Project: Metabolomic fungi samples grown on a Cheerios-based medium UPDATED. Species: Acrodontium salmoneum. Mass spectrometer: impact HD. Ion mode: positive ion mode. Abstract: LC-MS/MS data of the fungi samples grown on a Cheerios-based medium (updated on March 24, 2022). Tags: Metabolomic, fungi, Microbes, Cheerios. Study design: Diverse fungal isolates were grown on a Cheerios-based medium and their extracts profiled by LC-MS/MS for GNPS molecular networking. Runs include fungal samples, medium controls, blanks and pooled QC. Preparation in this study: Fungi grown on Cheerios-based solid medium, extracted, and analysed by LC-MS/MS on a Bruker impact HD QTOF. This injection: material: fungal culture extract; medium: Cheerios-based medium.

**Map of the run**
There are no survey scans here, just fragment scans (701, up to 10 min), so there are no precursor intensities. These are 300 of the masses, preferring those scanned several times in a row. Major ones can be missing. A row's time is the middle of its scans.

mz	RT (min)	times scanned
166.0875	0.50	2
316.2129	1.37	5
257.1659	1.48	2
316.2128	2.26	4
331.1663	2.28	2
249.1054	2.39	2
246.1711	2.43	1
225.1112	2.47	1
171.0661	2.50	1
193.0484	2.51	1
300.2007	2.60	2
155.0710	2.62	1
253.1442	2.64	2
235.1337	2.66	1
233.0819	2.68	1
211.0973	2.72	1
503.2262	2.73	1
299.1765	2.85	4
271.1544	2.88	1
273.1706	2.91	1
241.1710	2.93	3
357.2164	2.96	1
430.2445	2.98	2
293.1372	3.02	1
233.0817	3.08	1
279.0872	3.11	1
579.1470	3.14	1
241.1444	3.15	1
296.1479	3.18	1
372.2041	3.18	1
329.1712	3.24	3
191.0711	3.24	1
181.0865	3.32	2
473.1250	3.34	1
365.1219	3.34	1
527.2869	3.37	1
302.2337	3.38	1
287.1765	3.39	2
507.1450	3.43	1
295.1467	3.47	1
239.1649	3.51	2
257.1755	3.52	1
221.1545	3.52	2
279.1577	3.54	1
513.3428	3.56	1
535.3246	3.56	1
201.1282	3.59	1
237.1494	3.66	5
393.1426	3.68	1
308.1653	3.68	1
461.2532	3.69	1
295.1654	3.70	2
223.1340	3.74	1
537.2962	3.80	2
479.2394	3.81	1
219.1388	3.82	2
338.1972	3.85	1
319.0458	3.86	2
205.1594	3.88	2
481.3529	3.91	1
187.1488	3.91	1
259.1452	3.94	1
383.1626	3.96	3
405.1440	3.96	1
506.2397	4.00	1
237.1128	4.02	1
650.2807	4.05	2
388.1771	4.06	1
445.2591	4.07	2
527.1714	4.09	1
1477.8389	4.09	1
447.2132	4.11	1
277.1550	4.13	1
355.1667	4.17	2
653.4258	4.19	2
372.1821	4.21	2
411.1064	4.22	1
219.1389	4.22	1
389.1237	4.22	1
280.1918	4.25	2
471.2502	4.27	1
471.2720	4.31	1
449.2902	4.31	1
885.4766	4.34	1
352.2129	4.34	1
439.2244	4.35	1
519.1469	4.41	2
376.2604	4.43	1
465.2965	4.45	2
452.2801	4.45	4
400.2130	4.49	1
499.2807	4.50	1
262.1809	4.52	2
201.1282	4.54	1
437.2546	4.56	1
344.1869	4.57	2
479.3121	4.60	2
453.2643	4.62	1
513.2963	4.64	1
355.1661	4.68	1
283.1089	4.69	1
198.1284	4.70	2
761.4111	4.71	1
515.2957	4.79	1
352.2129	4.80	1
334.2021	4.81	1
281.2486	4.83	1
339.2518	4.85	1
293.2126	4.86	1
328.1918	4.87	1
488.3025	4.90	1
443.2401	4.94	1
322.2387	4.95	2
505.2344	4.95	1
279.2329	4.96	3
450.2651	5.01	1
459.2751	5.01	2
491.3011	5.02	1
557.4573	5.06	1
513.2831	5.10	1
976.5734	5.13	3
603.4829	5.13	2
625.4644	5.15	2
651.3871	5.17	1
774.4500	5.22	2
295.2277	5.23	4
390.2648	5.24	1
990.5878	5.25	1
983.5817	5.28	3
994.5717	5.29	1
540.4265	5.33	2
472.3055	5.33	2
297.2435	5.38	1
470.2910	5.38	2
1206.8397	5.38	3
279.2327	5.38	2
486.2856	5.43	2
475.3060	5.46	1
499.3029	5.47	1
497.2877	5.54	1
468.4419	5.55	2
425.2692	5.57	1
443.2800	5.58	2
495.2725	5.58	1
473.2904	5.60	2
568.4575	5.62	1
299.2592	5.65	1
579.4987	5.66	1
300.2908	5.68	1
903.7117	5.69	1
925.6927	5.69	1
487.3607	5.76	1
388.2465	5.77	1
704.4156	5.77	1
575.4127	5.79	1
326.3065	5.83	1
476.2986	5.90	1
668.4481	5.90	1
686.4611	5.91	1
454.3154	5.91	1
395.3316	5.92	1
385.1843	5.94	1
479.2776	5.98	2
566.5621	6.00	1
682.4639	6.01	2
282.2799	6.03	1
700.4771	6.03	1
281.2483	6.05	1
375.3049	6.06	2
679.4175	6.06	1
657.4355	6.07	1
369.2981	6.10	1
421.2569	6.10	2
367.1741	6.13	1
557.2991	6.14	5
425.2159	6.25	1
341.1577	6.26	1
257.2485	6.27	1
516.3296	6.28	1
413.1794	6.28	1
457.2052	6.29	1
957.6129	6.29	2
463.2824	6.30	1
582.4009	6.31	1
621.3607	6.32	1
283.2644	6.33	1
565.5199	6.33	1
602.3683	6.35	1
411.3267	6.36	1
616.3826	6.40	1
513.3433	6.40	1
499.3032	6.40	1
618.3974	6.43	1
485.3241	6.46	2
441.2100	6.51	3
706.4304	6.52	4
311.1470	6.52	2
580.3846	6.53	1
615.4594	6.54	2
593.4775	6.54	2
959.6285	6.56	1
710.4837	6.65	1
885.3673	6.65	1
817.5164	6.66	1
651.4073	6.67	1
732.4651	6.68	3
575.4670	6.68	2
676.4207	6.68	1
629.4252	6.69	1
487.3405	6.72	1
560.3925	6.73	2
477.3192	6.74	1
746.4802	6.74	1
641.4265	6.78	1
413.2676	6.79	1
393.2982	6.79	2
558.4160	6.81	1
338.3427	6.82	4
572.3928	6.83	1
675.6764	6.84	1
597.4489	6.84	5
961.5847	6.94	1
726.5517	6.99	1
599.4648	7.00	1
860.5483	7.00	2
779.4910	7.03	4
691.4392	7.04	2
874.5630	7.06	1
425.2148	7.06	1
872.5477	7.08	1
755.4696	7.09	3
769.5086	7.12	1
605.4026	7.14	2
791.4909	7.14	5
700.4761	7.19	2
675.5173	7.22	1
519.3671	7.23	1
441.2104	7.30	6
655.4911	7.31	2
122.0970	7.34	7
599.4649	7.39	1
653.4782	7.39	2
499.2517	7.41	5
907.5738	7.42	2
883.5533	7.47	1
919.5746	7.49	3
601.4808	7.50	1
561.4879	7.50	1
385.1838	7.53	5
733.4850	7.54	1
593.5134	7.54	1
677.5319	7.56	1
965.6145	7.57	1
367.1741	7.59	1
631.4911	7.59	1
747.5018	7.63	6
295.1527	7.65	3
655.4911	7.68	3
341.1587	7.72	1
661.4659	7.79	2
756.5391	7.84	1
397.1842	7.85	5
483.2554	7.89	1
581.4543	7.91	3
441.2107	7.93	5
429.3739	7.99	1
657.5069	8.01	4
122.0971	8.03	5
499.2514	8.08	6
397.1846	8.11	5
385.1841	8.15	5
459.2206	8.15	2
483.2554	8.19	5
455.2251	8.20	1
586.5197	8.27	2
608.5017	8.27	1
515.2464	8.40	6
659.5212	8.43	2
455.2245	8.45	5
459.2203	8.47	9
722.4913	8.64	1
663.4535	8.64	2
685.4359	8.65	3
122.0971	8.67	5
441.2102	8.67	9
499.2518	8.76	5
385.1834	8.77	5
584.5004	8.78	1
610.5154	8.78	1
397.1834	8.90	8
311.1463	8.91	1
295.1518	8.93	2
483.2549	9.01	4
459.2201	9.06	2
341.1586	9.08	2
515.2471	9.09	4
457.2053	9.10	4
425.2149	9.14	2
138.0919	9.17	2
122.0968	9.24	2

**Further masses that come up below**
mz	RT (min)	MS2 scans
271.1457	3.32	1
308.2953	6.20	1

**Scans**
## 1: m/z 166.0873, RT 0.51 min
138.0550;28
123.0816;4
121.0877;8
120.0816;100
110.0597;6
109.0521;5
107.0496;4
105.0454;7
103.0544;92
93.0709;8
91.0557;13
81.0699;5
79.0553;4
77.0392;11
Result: C9H11NO2, seen as [M+H]+. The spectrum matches Phenylalanine, NC(Cc1ccccc1)C(=O)O (MSI level 2).
Peak formulas, by exact mass:
m/z 79.0553 C6H7+
m/z 93.0709 C7H9+
m/z 103.0544 C8H7+
m/z 120.0816 C8H10N+ phenylalanine immonium

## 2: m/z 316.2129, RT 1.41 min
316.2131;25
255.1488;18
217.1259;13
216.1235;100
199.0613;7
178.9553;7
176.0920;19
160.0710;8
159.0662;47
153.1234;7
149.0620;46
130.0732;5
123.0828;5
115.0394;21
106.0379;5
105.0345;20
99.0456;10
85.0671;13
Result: [M+H]+ of C16H29NO5; best candidate, uncertain: COC(=O)CCC(=O)OCCN1C(C)(C)CC(O)CC1(C)C. A better scan would help confirm this.
Peak formulas, by exact mass:
m/z 105.0345 C7H5O+
m/z 115.0394 C5H7O3+
m/z 159.0662 C7H11O4+
m/z 176.0920 C7H14NO4+
m/z 216.1235 C10H18NO4+
m/z 255.1488 C13H21NO4+•
m/z 316.2131 precursor
Possible structures for C16H29NO5 [M+H]+ (probability):
COC(=O)CCC(=O)OCCN1C(C)(C)CC(O)CC1(C)C, p=0.67
C=C(CC(=O)OC)OOCCN1C(C)(C)CC(O)CC1(C)C, p=0.03
something else, p=0.30

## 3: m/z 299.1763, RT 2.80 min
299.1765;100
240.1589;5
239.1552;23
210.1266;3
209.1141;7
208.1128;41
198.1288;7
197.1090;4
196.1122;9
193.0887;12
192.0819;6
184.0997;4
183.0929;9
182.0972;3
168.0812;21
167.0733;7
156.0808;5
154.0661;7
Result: Putatively Roquefortine A (C18H22N2O2, [M+H]+): CC(=O)OC1C(C)CN(C)C2Cc3c[nH]c4cccc(c34)C12.
Peak formulas, by exact mass:
m/z 154.0661 C11H8N+
m/z 156.0808 C11H10N+
m/z 167.0733 C12H9N+•
m/z 168.0812 C12H10N+
m/z 182.0972 C13H12N+
m/z 183.0929 C12H11N2+
m/z 193.0887 C14H11N+•
m/z 196.1122 C14H14N+
m/z 197.1090 C13H13N2+
m/z 198.1288 C14H16N+
m/z 208.1128 C15H14N+
m/z 239.1552 C16H19N2+
m/z 299.1765 precursor

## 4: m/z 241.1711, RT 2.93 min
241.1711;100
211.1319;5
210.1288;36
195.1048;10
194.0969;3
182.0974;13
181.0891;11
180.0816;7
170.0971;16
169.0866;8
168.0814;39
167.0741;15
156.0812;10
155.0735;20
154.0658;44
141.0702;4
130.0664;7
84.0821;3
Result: Neutral formula C16H20N2 ([M+H]+); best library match Festuclavine, SMILES CC1CC2c3cccc4[nH]cc(c34)CC2N(C)C1. Stereochemistry is not determined.
Peak formulas, by exact mass:
m/z 84.0821 C5H10N+ tetrahydropyridinium (piperidine type)
m/z 130.0664 C9H8N+ indolylmethyl (quinolinium)
m/z 141.0702 C11H9+
m/z 154.0658 C11H8N+
m/z 155.0735 C11H9N+•
m/z 156.0812 C11H10N+
m/z 167.0741 C12H9N+•
m/z 168.0814 C12H10N+
m/z 170.0971 C12H12N+
m/z 181.0891 C13H11N+•
m/z 182.0974 C13H12N+
m/z 195.1048 C14H13N+•
m/z 210.1288 C15H16N+
m/z 241.1711 precursor

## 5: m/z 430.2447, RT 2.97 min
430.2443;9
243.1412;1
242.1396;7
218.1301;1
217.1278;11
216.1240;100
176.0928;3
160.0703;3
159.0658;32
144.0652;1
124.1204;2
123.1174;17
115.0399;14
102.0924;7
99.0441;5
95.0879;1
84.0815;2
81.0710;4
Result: [M+H]+ of C21H35NO8, probably COC(=O)CCC(=O)OCCN1C(C)(C)CC(OC(=O)CCC(=O)OC)CC1(C)C.
Peak formulas, by exact mass:
m/z 99.0441 C5H7O2+
m/z 102.0924 C5H12NO+
m/z 115.0399 C5H7O3+
m/z 123.1174 C9H15+
m/z 159.0658 C7H11O4+
m/z 216.1240 C10H18NO4+
m/z 242.1396 C12H20NO4+
m/z 430.2443 precursor
Possible structures for C21H35NO8 [M+H]+ (probability):
COC(=O)CCC(=O)OCCN1C(C)(C)CC(OC(=O)CCC(=O)OC)CC1(C)C, p=0.78
something else, p=0.22

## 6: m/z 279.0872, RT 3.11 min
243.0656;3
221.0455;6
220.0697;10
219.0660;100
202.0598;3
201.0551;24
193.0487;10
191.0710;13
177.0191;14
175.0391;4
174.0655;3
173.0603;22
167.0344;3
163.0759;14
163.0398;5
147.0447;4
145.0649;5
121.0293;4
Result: Tentatively Citreoisocoumarin, CC(=O)CC(O)Cc1cc2cc(O)cc(O)c2c(=O)o1 or a related isomer (C14H14O6, [M+H]+).
Peak formulas, by exact mass:
m/z 145.0649 C10H9O+
m/z 147.0447 C9H7O2+
m/z 163.0398 C9H7O3+
m/z 163.0759 C10H11O2+
m/z 173.0603 C11H9O2+
m/z 177.0191 C9H5O4+
m/z 191.0710 C11H11O3+
m/z 201.0551 C12H9O3+
m/z 219.0660 C12H11O4+
m/z 221.0455 C11H9O5+
Possible structures for C14H14O6 [M+H]+ (probability):
Citreoisocoumarin, CC(=O)CC(O)Cc1cc2cc(O)cc(O)c2c(=O)o1, p=0.35
something else, p=0.65

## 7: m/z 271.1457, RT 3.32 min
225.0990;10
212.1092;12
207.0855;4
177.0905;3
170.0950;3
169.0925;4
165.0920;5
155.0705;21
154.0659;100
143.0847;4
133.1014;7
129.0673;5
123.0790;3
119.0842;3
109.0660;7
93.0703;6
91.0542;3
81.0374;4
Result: [M+H]+ of C16H18N2O2; best candidate, uncertain: Quinolactacin A, CCC(C)C1N=C(O)c2c1n(C)c1ccccc1c2=O. A better scan would help confirm this.
Peak formulas, by exact mass:
m/z 93.0703 C7H9+
m/z 109.0660 C7H9O+
m/z 129.0673 C5H9N2O2+
m/z 133.1014 C10H13+
m/z 154.0659 C11H8N+
m/z 165.0920 C10H13O2+
Possible structures for C16H18N2O2 [M+H]+ (probability):
Quinolactacin A, CCC(C)C1N=C(O)c2c1n(C)c1ccccc1c2=O, p=0.64
something else, p=0.36

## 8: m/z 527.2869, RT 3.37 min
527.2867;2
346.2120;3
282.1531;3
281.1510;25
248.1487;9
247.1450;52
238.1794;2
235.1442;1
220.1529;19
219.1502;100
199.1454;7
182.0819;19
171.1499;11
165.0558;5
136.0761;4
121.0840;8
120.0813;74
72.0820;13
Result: Tentatively Bilaid B, CC(C)C(NC(=O)C(N)Cc1ccccc1)C(=O)NC(C(=O)NC(Cc1ccc(O)cc1)C(=O)O)C(C)C or a related isomer (C28H38N4O6, [M+H]+).
Peak formulas, by exact mass:
m/z 72.0820 C4H10N+
m/z 120.0813 C8H10N+
m/z 136.0761 C8H10NO+
m/z 165.0558 C9H9O3+
m/z 171.1499 C9H19N2O+
m/z 182.0819 C9H12NO3+
m/z 199.1454 C10H19N2O2+
m/z 219.1502 C13H19N2O+
m/z 247.1450 C14H19N2O2+
m/z 281.1510 C14H21N2O4+
m/z 527.2867 precursor

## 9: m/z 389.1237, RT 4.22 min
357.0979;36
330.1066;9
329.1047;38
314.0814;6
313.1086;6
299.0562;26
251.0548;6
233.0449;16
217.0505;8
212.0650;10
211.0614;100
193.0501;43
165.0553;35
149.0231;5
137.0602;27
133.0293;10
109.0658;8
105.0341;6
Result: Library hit: 3-O-methylfunicone; C20H20O8; [M+H]+; O=C(OC)c1cc(OC)cc(OC)c1C(=O)c1coc(C=CC)c(OC)c1=O. A positional isomer or stereoisomer could give the same spectrum.
Peak formulas, by exact mass:
m/z 105.0341 C7H5O+ benzoyl
m/z 109.0658 C7H9O+
m/z 133.0293 C8H5O2+
m/z 165.0553 C9H9O3+
m/z 193.0501 C10H9O4+
m/z 211.0614 C10H11O5+
m/z 217.0505 C12H9O4+
m/z 233.0449 C12H9O5+
m/z 299.0562 C16H11O6+
m/z 313.1086 C18H17O5+
m/z 329.1047 C18H17O6+
m/z 357.0979 C19H17O7+

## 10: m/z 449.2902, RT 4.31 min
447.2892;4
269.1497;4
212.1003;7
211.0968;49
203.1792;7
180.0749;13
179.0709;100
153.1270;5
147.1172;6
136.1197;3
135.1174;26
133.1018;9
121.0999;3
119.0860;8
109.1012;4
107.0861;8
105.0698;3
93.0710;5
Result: [M+H]+ of C26H40O6; best candidate, uncertain: COC(=O)C1=C(C)C(C)(CC=C(C)CCC=C(C)CCC(O)C(C)(C)O)C(O)=C(C)C1=O.
Peak formulas, by exact mass:
m/z 93.0710 C7H9+
m/z 107.0861 C8H11+
m/z 119.0860 C9H11+
m/z 133.1018 C10H13+
m/z 135.1174 C10H15+
m/z 147.1172 C11H15+
m/z 179.0709 C10H11O3+
m/z 211.0968 C11H15O4+
Possible structures for C26H40O6 [M+H]+ (probability):
COC(=O)C1=C(C)C(C)(CC=C(C)CCC=C(C)CCC(O)C(C)(C)O)C(O)=C(C)C1=O, p=0.62
COC(=O)C1=C(C)C(C)(CC=C(C)CCC2C(C)(O)CCC(O)C2(C)C)C(=O)C(C)=C1O, p=0.07
something else, p=0.31

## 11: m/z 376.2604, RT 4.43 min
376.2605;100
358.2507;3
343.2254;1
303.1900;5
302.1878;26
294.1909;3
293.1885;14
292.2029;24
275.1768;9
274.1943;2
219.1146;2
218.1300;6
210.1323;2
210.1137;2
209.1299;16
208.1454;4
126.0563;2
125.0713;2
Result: [M+H]+ of C21H33N3O3, probably CC(C)(C)C(=O)Nc1cc(NC(=O)C(C)(C)C)cc(NC(=O)C(C)(C)C)c1. Class: Benzene and substituted derivatives.
Peak formulas, by exact mass:
m/z 125.0713 C6H9N2O+
m/z 126.0563 C6H8NO2+
m/z 208.1454 C11H18N3O+
m/z 209.1299 C11H17N2O2+
m/z 210.1137 C11H16NO3+
m/z 218.1300 C12H16N3O+
m/z 219.1146 C12H15N2O2+
m/z 275.1768 C16H23N2O2+
m/z 292.2029 C16H26N3O2+
m/z 293.1885 C16H25N2O3+
m/z 302.1878 C17H24N3O2+
m/z 358.2507 C21H32N3O2+
m/z 376.2605 precursor
Possible structures for C21H33N3O3 [M+H]+ (probability):
CC(C)(C)C(=O)Nc1cc(NC(=O)C(C)(C)C)cc(NC(=O)C(C)(C)C)c1, p=0.71
something else, p=0.29

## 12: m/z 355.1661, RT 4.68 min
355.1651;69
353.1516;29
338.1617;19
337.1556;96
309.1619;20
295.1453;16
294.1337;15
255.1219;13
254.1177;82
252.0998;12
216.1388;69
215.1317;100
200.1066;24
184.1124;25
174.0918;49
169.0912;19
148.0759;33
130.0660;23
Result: [M+H]+ of C20H22N2O4; best candidate, uncertain: Asperorydine H, CNc1cccc2c1C(=O)C1C3C(O)=C(C(C)=O)C(=O)N3C(C)(C)C1C2.
Peak formulas, by exact mass:
m/z 130.0660 C9H8N+
m/z 148.0759 C9H10NO+
m/z 174.0918 C11H12NO+
m/z 184.1124 C13H14N+
m/z 215.1317 C14H17NO+•
m/z 216.1388 C14H18NO+
m/z 254.1177 C16H16NO2+
m/z 295.1453 C18H19N2O2+
m/z 309.1619 C19H21N2O2+
m/z 337.1556 C20H21N2O3+
m/z 355.1651 precursor
Possible structures for C20H22N2O4 [M+H]+ (probability):
Asperorydine H, CNc1cccc2c1C(=O)C1C3C(O)=C(C(C)=O)C(=O)N3C(C)(C)C1C2, p=0.64
something else, p=0.36

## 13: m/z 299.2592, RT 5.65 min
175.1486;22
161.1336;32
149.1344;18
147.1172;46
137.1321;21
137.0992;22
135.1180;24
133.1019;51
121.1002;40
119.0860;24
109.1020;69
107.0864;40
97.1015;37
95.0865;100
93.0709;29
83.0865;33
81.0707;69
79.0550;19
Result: A weak lead: FA 18:1;O, C18H34O3, [M+H]+.
Peak formulas, by exact mass:
m/z 79.0550 C6H7+
m/z 81.0707 C6H9+
m/z 83.0865 C6H11+
m/z 93.0709 C7H9+
m/z 95.0865 C7H11+
m/z 97.1015 C7H13+
m/z 107.0864 C8H11+
m/z 109.1020 C8H13+
m/z 119.0860 C9H11+
m/z 133.1019 C10H13+
m/z 135.1180 C10H15+
m/z 147.1172 C11H15+
m/z 161.1336 C12H17+

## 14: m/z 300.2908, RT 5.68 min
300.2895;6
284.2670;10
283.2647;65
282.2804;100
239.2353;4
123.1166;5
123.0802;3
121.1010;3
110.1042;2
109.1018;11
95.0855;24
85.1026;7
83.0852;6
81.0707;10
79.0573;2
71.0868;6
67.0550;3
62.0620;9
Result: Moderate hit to Palmitoylethanolamide, CCCCCCCCCCCCCCCC(=O)NCCO; C18H37NO2 as [M+H]+. The formula is firmer than the structure. Branching and double-bond position are not determined by this spectrum.
Peak formulas, by exact mass:
m/z 71.0868 C5H11+
m/z 282.2804 C18H36NO+
m/z 283.2647 C18H35O2+
m/z 300.2895 precursor

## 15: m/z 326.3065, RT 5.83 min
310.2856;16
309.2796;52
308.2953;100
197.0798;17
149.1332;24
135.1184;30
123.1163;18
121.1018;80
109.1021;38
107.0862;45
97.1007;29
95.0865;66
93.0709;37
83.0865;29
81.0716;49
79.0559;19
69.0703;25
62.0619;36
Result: Lipid NAE 18:1 (C20H39NO2, [M+H]+); chains and positions are not fixed.
Peak formulas, by exact mass:
m/z 69.0703 C5H9+
m/z 83.0865 C6H11+
m/z 93.0709 C7H9+
m/z 95.0865 C7H11+
m/z 97.1007 C7H13+
m/z 107.0862 C8H11+
m/z 109.1021 C8H13+
m/z 121.1018 C9H13+
m/z 135.1184 C10H15+
m/z 149.1332 C11H17+
m/z 308.2953 C20H38NO+
m/z 309.2796 C20H37O2+

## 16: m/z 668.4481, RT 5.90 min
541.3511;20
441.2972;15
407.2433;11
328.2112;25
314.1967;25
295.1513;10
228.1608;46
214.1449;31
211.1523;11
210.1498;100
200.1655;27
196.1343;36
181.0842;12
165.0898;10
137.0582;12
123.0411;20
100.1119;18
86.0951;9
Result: Tentatively CCC(C)C1C(=O)OC(C(C)C)C(=O)N(C)C(CC(C)C)C(=O)OC(C(C)C)C(=O)N(C)C(C(C)C)C(=O)OC(C(C)C)C(=O)N1C or a related isomer (C35H61N3O9, [M+H]+).
Peak formulas, by exact mass:
m/z 100.1119 C6H14N+
m/z 165.0898 C8H11N3O+•
m/z 196.1343 C11H18NO2+
m/z 200.1655 C11H22NO2+
m/z 210.1498 C12H20NO2+
m/z 214.1449 C11H20NO3+
m/z 228.1608 C12H22NO3+
m/z 295.1513 C11H23N2O7+
m/z 314.1967 C16H28NO5+
m/z 441.2972 C23H41N2O6+
m/z 541.3511 C28H49N2O8+

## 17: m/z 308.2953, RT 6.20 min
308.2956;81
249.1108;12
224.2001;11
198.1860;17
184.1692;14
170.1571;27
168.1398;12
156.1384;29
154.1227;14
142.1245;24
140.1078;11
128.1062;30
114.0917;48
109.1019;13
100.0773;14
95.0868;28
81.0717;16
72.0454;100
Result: A weak lead: FA 18:2 amide of dimethylamine, C20H37NO, [M+H]+.
Peak formulas, by exact mass:
m/z 72.0454 C3H6NO+
m/z 95.0868 C7H11+
m/z 109.1019 C8H13+
m/z 114.0917 C6H12NO+
m/z 140.1078 C8H14NO+
m/z 154.1227 C9H16NO+
m/z 156.1384 C9H18NO+
m/z 168.1398 C10H18NO+
m/z 198.1860 C12H24NO+
m/z 308.2956 precursor

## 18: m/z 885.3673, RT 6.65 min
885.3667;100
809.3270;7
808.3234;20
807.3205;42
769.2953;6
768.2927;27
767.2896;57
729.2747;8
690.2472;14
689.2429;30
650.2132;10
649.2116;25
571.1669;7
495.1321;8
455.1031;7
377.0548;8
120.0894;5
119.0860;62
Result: [M+H]+ of C53H58O8P2; best candidate, uncertain: CC(C)(c1ccccc1)c1ccc(OP2(=O)OCC3(CO2)COP(=O)(Oc2ccc(C(C)(C)c4ccccc4)cc2C(C)(C)c2ccccc2)OC3)c(C(C)(C)c2ccccc2)c1.
Peak formulas, by exact mass:
m/z 119.0860 C9H11+
m/z 455.1031 C20H25O8P2+
m/z 649.2116 C35H39O8P2+
m/z 689.2429 C38H43O8P2+
m/z 729.2747 C41H47O8P2+
m/z 767.2896 C51H45O3P2+
m/z 885.3667 precursor
Possible structures for C53H58O8P2 [M+H]+ (probability):
CC(C)(c1ccccc1)c1ccc(OP2(=O)OCC3(CO2)COP(=O)(Oc2ccc(C(C)(C)c4ccccc4)cc2C(C)(C)c2ccccc2)OC3)c(C(C)(C)c2ccccc2)c1, p=0.55
something else, p=0.45

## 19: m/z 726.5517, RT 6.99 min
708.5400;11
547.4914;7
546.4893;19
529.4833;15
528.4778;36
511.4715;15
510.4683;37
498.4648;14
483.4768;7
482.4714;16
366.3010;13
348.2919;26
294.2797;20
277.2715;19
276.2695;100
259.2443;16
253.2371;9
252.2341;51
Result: Lipid HexCer 35:3;O3 (C41H75NO9, [M+H]+); chains and positions are not fixed.
Peak formulas, by exact mass:
m/z 252.2341 C16H30NO+
m/z 259.2443 C19H31+
m/z 276.2695 C19H34N+
m/z 294.2797 C19H36NO+
m/z 348.2919 C22H38NO2+
m/z 366.3010 C22H40NO3+
m/z 546.4893 C35H64NO3+

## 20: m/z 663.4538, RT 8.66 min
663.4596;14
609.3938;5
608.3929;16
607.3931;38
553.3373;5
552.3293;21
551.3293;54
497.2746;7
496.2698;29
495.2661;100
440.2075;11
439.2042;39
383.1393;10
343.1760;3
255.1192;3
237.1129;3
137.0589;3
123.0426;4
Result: [M+H]+ of Tris(2,4-di-tert-butylphenyl)phosphate (C42H63O4P); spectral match. CC(C)(C)c1ccc(OP(=O)(Oc2ccc(C(C)(C)C)cc2C(C)(C)C)Oc2ccc(C(C)(C)C)cc2C(C)(C)C)c(C(C)(C)C)c1.
Peak formulas, by exact mass:
m/z 439.2042 C26H32O4P+
m/z 495.2661 C30H40O4P+
m/z 551.3293 C34H48O4P+
m/z 607.3931 C38H56O4P+
m/z 663.4596 precursor

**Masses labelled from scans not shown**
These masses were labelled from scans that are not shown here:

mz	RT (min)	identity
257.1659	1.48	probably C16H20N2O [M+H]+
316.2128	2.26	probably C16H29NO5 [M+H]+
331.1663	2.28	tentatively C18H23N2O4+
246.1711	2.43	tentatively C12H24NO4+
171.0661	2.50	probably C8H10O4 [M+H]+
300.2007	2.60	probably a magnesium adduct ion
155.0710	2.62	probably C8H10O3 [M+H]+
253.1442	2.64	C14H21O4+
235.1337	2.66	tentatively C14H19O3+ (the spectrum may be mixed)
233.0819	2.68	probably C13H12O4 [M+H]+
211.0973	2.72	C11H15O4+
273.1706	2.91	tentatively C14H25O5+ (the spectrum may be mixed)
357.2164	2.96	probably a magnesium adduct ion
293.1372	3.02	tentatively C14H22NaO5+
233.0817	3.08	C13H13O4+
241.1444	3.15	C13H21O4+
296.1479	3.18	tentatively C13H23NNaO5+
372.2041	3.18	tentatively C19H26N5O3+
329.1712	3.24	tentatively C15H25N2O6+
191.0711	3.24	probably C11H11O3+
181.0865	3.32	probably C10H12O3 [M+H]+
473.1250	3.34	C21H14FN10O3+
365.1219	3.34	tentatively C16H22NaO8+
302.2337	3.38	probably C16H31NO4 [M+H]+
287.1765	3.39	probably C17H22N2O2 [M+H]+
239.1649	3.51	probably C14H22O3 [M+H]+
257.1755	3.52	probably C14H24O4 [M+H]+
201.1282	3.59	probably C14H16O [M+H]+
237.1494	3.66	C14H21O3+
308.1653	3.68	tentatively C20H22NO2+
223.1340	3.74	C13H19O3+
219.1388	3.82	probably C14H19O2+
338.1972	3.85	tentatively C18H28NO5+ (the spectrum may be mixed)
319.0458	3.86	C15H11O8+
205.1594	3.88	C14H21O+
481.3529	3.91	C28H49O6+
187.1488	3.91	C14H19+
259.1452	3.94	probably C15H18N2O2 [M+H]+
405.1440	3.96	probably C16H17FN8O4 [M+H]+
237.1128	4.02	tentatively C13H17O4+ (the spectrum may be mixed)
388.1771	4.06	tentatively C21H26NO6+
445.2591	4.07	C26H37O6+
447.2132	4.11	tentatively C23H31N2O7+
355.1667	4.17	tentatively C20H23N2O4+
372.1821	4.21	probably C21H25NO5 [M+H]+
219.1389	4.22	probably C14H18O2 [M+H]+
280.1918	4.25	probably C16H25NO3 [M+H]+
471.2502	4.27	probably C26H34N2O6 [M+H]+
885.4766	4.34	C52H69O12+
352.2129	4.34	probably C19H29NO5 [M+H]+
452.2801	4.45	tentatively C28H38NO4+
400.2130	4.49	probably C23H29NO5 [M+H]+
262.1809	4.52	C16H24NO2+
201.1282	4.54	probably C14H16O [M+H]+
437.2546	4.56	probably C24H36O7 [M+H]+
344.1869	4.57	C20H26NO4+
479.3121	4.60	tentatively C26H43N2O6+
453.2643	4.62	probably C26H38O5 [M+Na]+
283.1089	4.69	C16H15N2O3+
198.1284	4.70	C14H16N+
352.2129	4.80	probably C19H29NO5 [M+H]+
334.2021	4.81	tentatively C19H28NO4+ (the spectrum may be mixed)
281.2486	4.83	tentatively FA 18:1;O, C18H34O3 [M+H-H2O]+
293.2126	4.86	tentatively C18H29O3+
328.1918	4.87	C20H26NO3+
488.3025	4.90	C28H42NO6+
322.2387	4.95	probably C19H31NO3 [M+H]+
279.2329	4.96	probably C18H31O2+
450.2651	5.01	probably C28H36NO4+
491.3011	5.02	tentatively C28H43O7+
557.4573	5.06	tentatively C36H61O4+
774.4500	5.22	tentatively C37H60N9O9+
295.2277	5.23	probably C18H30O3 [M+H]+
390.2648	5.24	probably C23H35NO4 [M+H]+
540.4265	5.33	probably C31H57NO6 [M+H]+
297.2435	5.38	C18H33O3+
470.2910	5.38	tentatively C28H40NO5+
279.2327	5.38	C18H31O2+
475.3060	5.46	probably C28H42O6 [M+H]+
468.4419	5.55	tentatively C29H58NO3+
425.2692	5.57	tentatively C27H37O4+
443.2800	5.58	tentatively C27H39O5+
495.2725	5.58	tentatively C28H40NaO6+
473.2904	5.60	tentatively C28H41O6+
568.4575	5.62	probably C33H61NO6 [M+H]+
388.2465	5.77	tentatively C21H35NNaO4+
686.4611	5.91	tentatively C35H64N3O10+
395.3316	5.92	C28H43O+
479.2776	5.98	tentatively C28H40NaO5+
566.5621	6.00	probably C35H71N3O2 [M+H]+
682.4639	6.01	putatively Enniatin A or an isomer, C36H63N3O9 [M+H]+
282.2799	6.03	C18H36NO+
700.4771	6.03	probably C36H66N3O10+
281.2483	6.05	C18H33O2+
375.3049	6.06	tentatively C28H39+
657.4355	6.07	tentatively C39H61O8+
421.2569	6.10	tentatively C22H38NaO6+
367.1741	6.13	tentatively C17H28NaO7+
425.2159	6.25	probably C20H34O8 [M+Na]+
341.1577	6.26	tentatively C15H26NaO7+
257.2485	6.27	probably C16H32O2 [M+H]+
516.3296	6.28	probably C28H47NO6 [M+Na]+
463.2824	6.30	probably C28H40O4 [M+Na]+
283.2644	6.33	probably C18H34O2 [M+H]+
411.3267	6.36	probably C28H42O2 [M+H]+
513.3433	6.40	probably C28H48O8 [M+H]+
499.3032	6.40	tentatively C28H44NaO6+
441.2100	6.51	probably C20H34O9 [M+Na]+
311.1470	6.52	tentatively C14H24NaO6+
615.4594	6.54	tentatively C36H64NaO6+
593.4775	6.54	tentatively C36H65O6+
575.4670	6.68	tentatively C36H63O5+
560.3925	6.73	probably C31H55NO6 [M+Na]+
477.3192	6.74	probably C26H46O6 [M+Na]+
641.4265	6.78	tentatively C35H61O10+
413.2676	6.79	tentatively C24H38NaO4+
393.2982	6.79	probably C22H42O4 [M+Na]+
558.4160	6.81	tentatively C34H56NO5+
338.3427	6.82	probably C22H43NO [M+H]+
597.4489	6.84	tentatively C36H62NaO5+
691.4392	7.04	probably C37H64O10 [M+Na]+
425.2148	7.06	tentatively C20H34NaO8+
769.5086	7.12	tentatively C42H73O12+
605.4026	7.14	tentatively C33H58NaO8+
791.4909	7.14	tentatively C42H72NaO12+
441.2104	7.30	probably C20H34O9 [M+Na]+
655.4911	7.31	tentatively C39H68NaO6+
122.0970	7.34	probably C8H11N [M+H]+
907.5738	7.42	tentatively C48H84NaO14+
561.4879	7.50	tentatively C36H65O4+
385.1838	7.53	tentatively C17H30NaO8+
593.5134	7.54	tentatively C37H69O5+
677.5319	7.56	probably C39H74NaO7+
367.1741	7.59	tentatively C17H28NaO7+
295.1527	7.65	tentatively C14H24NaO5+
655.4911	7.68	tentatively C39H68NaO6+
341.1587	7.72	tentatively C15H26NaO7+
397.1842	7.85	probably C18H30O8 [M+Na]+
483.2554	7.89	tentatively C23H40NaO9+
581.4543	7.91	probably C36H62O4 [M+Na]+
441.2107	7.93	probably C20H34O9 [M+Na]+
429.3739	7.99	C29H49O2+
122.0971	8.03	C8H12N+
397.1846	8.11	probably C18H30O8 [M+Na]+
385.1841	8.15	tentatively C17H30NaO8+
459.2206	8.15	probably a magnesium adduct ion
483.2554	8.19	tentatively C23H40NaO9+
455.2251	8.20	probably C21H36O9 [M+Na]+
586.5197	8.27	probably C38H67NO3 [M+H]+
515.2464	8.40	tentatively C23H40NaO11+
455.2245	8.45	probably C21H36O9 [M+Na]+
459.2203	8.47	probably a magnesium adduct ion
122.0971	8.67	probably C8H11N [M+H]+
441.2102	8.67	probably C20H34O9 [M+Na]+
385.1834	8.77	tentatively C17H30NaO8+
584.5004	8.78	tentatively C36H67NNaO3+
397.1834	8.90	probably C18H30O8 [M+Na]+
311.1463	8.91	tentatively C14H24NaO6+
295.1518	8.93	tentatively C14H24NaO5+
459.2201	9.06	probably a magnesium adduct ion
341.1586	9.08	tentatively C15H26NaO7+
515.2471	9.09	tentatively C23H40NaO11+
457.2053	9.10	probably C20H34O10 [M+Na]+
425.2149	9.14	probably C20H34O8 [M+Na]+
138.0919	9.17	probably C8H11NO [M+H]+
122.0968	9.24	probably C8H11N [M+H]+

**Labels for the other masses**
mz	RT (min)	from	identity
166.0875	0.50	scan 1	putatively Phenylalanine, C9H11NO2 [M+H]+
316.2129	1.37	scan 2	tentatively COC(=O)CCC(=O)OCCN1C(C)(C)CC(O)CC1(C)C, C16H29NO5 [M+H]+, usually a lab contaminant
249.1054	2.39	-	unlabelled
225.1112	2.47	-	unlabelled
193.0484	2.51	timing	probably [M+Na]+ of the molecule that gives 171.0661 (C8H10O4)
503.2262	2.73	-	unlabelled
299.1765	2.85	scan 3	putatively Roquefortine A, C18H22N2O2 [M+H]+
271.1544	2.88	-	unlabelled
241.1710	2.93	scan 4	putatively Festuclavine, C16H20N2 [M+H]+
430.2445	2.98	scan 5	likely COC(=O)CCC(=O)OCCN1C(C)(C)CC(OC(=O)CCC(=O)OC)CC1(C)C, C21H35NO8 [M+H]+, usually a lab contaminant
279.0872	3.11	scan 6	tentatively Citreoisocoumarin or an isomer, C14H14O6 [M+H]+
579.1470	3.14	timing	probably [2M+Na]+ of the molecule that gives 279.0872 (tentatively Citreoisocoumarin or an isomer)
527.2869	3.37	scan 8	tentatively Bilaid B or an isomer, C28H38N4O6 [M+H]+
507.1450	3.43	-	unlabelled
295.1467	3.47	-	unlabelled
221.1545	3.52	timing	probably [M+H-2H2O]+ of the molecule that gives 257.1755 (C14H24O4)
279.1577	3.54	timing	probably [M+Na]+ of the molecule that gives 257.1755 (C14H24O4)
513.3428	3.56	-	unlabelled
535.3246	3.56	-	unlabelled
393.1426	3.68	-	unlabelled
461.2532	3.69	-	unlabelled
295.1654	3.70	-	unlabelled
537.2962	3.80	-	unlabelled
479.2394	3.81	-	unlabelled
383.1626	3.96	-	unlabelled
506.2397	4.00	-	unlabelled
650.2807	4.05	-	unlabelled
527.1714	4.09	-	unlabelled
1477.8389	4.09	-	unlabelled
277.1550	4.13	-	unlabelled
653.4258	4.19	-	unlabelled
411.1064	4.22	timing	probably [M+Na]+ of the molecule that gives 389.1237 (putatively 3-O-methylfunicone)
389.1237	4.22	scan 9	putatively 3-O-methylfunicone, C20H20O8 [M+H]+
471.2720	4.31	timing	probably [M+Na]+ of the molecule that gives 449.2902 (C26H40O6)
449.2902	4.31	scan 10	tentatively COC(=O)C1=C(C)C(C)(CC=C(C)CCC=C(C)CCC(O)C(C)(C)O)C(O)=C(C)C1=O, C26H40O6 [M+H]+
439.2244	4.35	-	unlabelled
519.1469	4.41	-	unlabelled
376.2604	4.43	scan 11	likely CC(C)(C)C(=O)Nc1cc(NC(=O)C(C)(C)C)cc(NC(=O)C(C)(C)C)c1, C21H33N3O3 [M+H]+, usually a lab contaminant
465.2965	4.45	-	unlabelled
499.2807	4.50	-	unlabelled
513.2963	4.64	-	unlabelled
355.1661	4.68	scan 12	tentatively Asperorydine H, C20H22N2O4 [M+H]+
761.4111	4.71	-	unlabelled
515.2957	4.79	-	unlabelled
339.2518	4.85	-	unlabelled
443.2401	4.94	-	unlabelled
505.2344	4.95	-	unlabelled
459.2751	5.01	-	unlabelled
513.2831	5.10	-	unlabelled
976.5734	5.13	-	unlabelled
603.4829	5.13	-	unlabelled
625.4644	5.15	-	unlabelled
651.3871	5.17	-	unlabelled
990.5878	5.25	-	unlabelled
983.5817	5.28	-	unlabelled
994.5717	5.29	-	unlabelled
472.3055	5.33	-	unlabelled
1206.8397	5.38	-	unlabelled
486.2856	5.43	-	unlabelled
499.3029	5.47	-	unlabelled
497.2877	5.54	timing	probably [M+Na]+ of the molecule that gives 475.3060 (C28H42O6)
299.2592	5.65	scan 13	tentatively FA 18:1;O, C18H34O3 [M+H]+
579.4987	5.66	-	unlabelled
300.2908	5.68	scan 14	tentatively Palmitoylethanolamide or an isomer, C18H37NO2 [M+H]+
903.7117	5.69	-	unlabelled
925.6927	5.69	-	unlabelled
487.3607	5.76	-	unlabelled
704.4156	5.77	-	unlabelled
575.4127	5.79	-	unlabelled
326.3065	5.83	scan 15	NAE 18:1, C20H39NO2 [M+H]+
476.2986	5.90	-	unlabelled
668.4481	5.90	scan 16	tentatively CCC(C)C1C(=O)OC(C(C)C)C(=O)N(C)C(CC(C)C)C(=O)OC(C(C)C)C(=O)N(C)C(C(C)C)C(=O)OC(C(C)C)C(=O)N1C or an isomer, C35H61N3O9 [M+H]+
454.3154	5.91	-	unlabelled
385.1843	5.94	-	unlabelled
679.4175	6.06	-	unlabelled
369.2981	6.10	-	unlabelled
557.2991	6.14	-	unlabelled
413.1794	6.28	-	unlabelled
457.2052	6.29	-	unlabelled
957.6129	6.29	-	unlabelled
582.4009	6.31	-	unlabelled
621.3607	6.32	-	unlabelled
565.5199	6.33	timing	probably [2M+H]+ of the molecule that gives 283.2644 (C18H34O2)
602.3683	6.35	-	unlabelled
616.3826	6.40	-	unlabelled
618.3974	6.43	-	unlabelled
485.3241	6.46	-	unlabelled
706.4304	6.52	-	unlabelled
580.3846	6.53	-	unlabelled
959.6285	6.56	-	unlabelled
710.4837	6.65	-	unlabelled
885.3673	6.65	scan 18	tentatively CC(C)(c1ccccc1)c1ccc(OP2(=O)OCC3(CO2)COP(=O)(Oc2ccc(C(C)(C)c4ccccc4)cc2C(C)(C)c2ccccc2)OC3)c(C(C)(C)c2ccccc2)c1, C53H58O8P2 [M+H]+, usually a lab contaminant
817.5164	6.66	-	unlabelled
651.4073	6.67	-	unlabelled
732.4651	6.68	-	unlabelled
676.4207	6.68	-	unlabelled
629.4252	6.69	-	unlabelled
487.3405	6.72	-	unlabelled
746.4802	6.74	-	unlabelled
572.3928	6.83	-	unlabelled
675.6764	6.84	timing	probably [2M+H]+ of the molecule that gives 338.3427 (C22H43NO)
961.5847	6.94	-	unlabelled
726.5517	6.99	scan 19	HexCer 35:3;O3, C41H75NO9 [M+H]+
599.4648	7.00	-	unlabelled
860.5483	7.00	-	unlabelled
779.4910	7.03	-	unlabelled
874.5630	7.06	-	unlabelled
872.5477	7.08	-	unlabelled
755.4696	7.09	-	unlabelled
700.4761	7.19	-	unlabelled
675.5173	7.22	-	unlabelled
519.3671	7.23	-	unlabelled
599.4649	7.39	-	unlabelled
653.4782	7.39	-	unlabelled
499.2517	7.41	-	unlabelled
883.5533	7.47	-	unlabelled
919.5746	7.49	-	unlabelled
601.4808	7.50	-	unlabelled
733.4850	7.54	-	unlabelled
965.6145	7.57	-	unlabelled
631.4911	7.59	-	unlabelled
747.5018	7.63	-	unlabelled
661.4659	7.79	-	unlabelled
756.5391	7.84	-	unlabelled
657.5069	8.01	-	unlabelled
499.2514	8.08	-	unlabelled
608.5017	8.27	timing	probably [M+Na]+ of the molecule that gives 586.5197 (C38H67NO3)
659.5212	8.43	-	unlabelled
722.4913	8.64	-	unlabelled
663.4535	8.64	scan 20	putatively Tris(2,4-di-tert-butylphenyl)phosphate, C42H63O4P [M+H]+, usually a lab contaminant
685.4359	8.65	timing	probably [M+Na]+ of the molecule that gives 663.4535 (putatively Tris(2,4-di-tert-butylphenyl)phosphate), usually a lab contaminant
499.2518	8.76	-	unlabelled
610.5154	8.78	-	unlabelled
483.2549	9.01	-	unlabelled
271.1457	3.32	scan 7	tentatively Quinolactacin A, C16H18N2O2 [M+H]+
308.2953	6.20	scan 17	tentatively FA 18:2 amide of dimethylamine, C20H37NO [M+H]+

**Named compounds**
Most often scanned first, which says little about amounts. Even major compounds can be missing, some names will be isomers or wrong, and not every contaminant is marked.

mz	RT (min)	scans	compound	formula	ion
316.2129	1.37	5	tentatively COC(=O)CCC(=O)OCCN1C(C)(C)CC(O)CC1(C)C, usually a lab contaminant	C16H29NO5	[M+H]+
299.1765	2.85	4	putatively Roquefortine A	C18H22N2O2	[M+H]+
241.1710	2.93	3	putatively Festuclavine	C16H20N2	[M+H]+
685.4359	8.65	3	putatively Tris(2,4-di-tert-butylphenyl)phosphate, usually a lab contaminant	C42H63O4P	probably [M+Na]+
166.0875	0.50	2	putatively Phenylalanine	C9H11NO2	[M+H]+
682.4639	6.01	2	putatively Enniatin A or an isomer	C36H63N3O9	[M+H]+
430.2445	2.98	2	likely COC(=O)CCC(=O)OCCN1C(C)(C)CC(OC(=O)CCC(=O)OC)CC1(C)C, usually a lab contaminant	C21H35NO8	[M+H]+
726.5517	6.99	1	HexCer 35:3;O3	C41H75NO9	[M+H]+
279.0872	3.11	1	tentatively Citreoisocoumarin or an isomer	C14H14O6	[M+H]+
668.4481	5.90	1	tentatively CCC(C)C1C(=O)OC(C(C)C)C(=O)N(C)C(CC(C)C)C(=O)OC(C(C)C)C(=O)N(C)C(C(C)C)C(=O)OC(C(C)C)C(=O)N1C or an isomer	C35H61N3O9	[M+H]+
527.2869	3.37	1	tentatively Bilaid B or an isomer	C28H38N4O6	[M+H]+
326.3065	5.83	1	NAE 18:1	C20H39NO2	[M+H]+
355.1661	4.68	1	tentatively Asperorydine H	C20H22N2O4	[M+H]+
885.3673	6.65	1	tentatively CC(C)(c1ccccc1)c1ccc(OP2(=O)OCC3(CO2)COP(=O)(Oc2ccc(C(C)(C)c4ccccc4)cc2C(C)(C)c2ccccc2)OC3)c(C(C)(C)c2ccccc2)c1, usually a lab contaminant	C53H58O8P2	[M+H]+
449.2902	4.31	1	tentatively COC(=O)C1=C(C)C(C)(CC=C(C)CCC=C(C)CCC(O)C(C)(C)O)C(O)=C(C)C1=O	C26H40O6	[M+H]+
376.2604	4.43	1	likely CC(C)(C)C(=O)Nc1cc(NC(=O)C(C)(C)C)cc(NC(=O)C(C)(C)C)c1, usually a lab contaminant	C21H33N3O3	[M+H]+
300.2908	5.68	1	tentatively Palmitoylethanolamide or an isomer	C18H37NO2	[M+H]+
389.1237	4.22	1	putatively 3-O-methylfunicone	C20H20O8	[M+H]+
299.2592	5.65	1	tentatively FA 18:1;O	C18H34O3	[M+H]+
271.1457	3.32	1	tentatively Quinolactacin A	C16H18N2O2	[M+H]+
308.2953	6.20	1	tentatively FA 18:2 amide of dimethylamine	C20H37NO	[M+H]+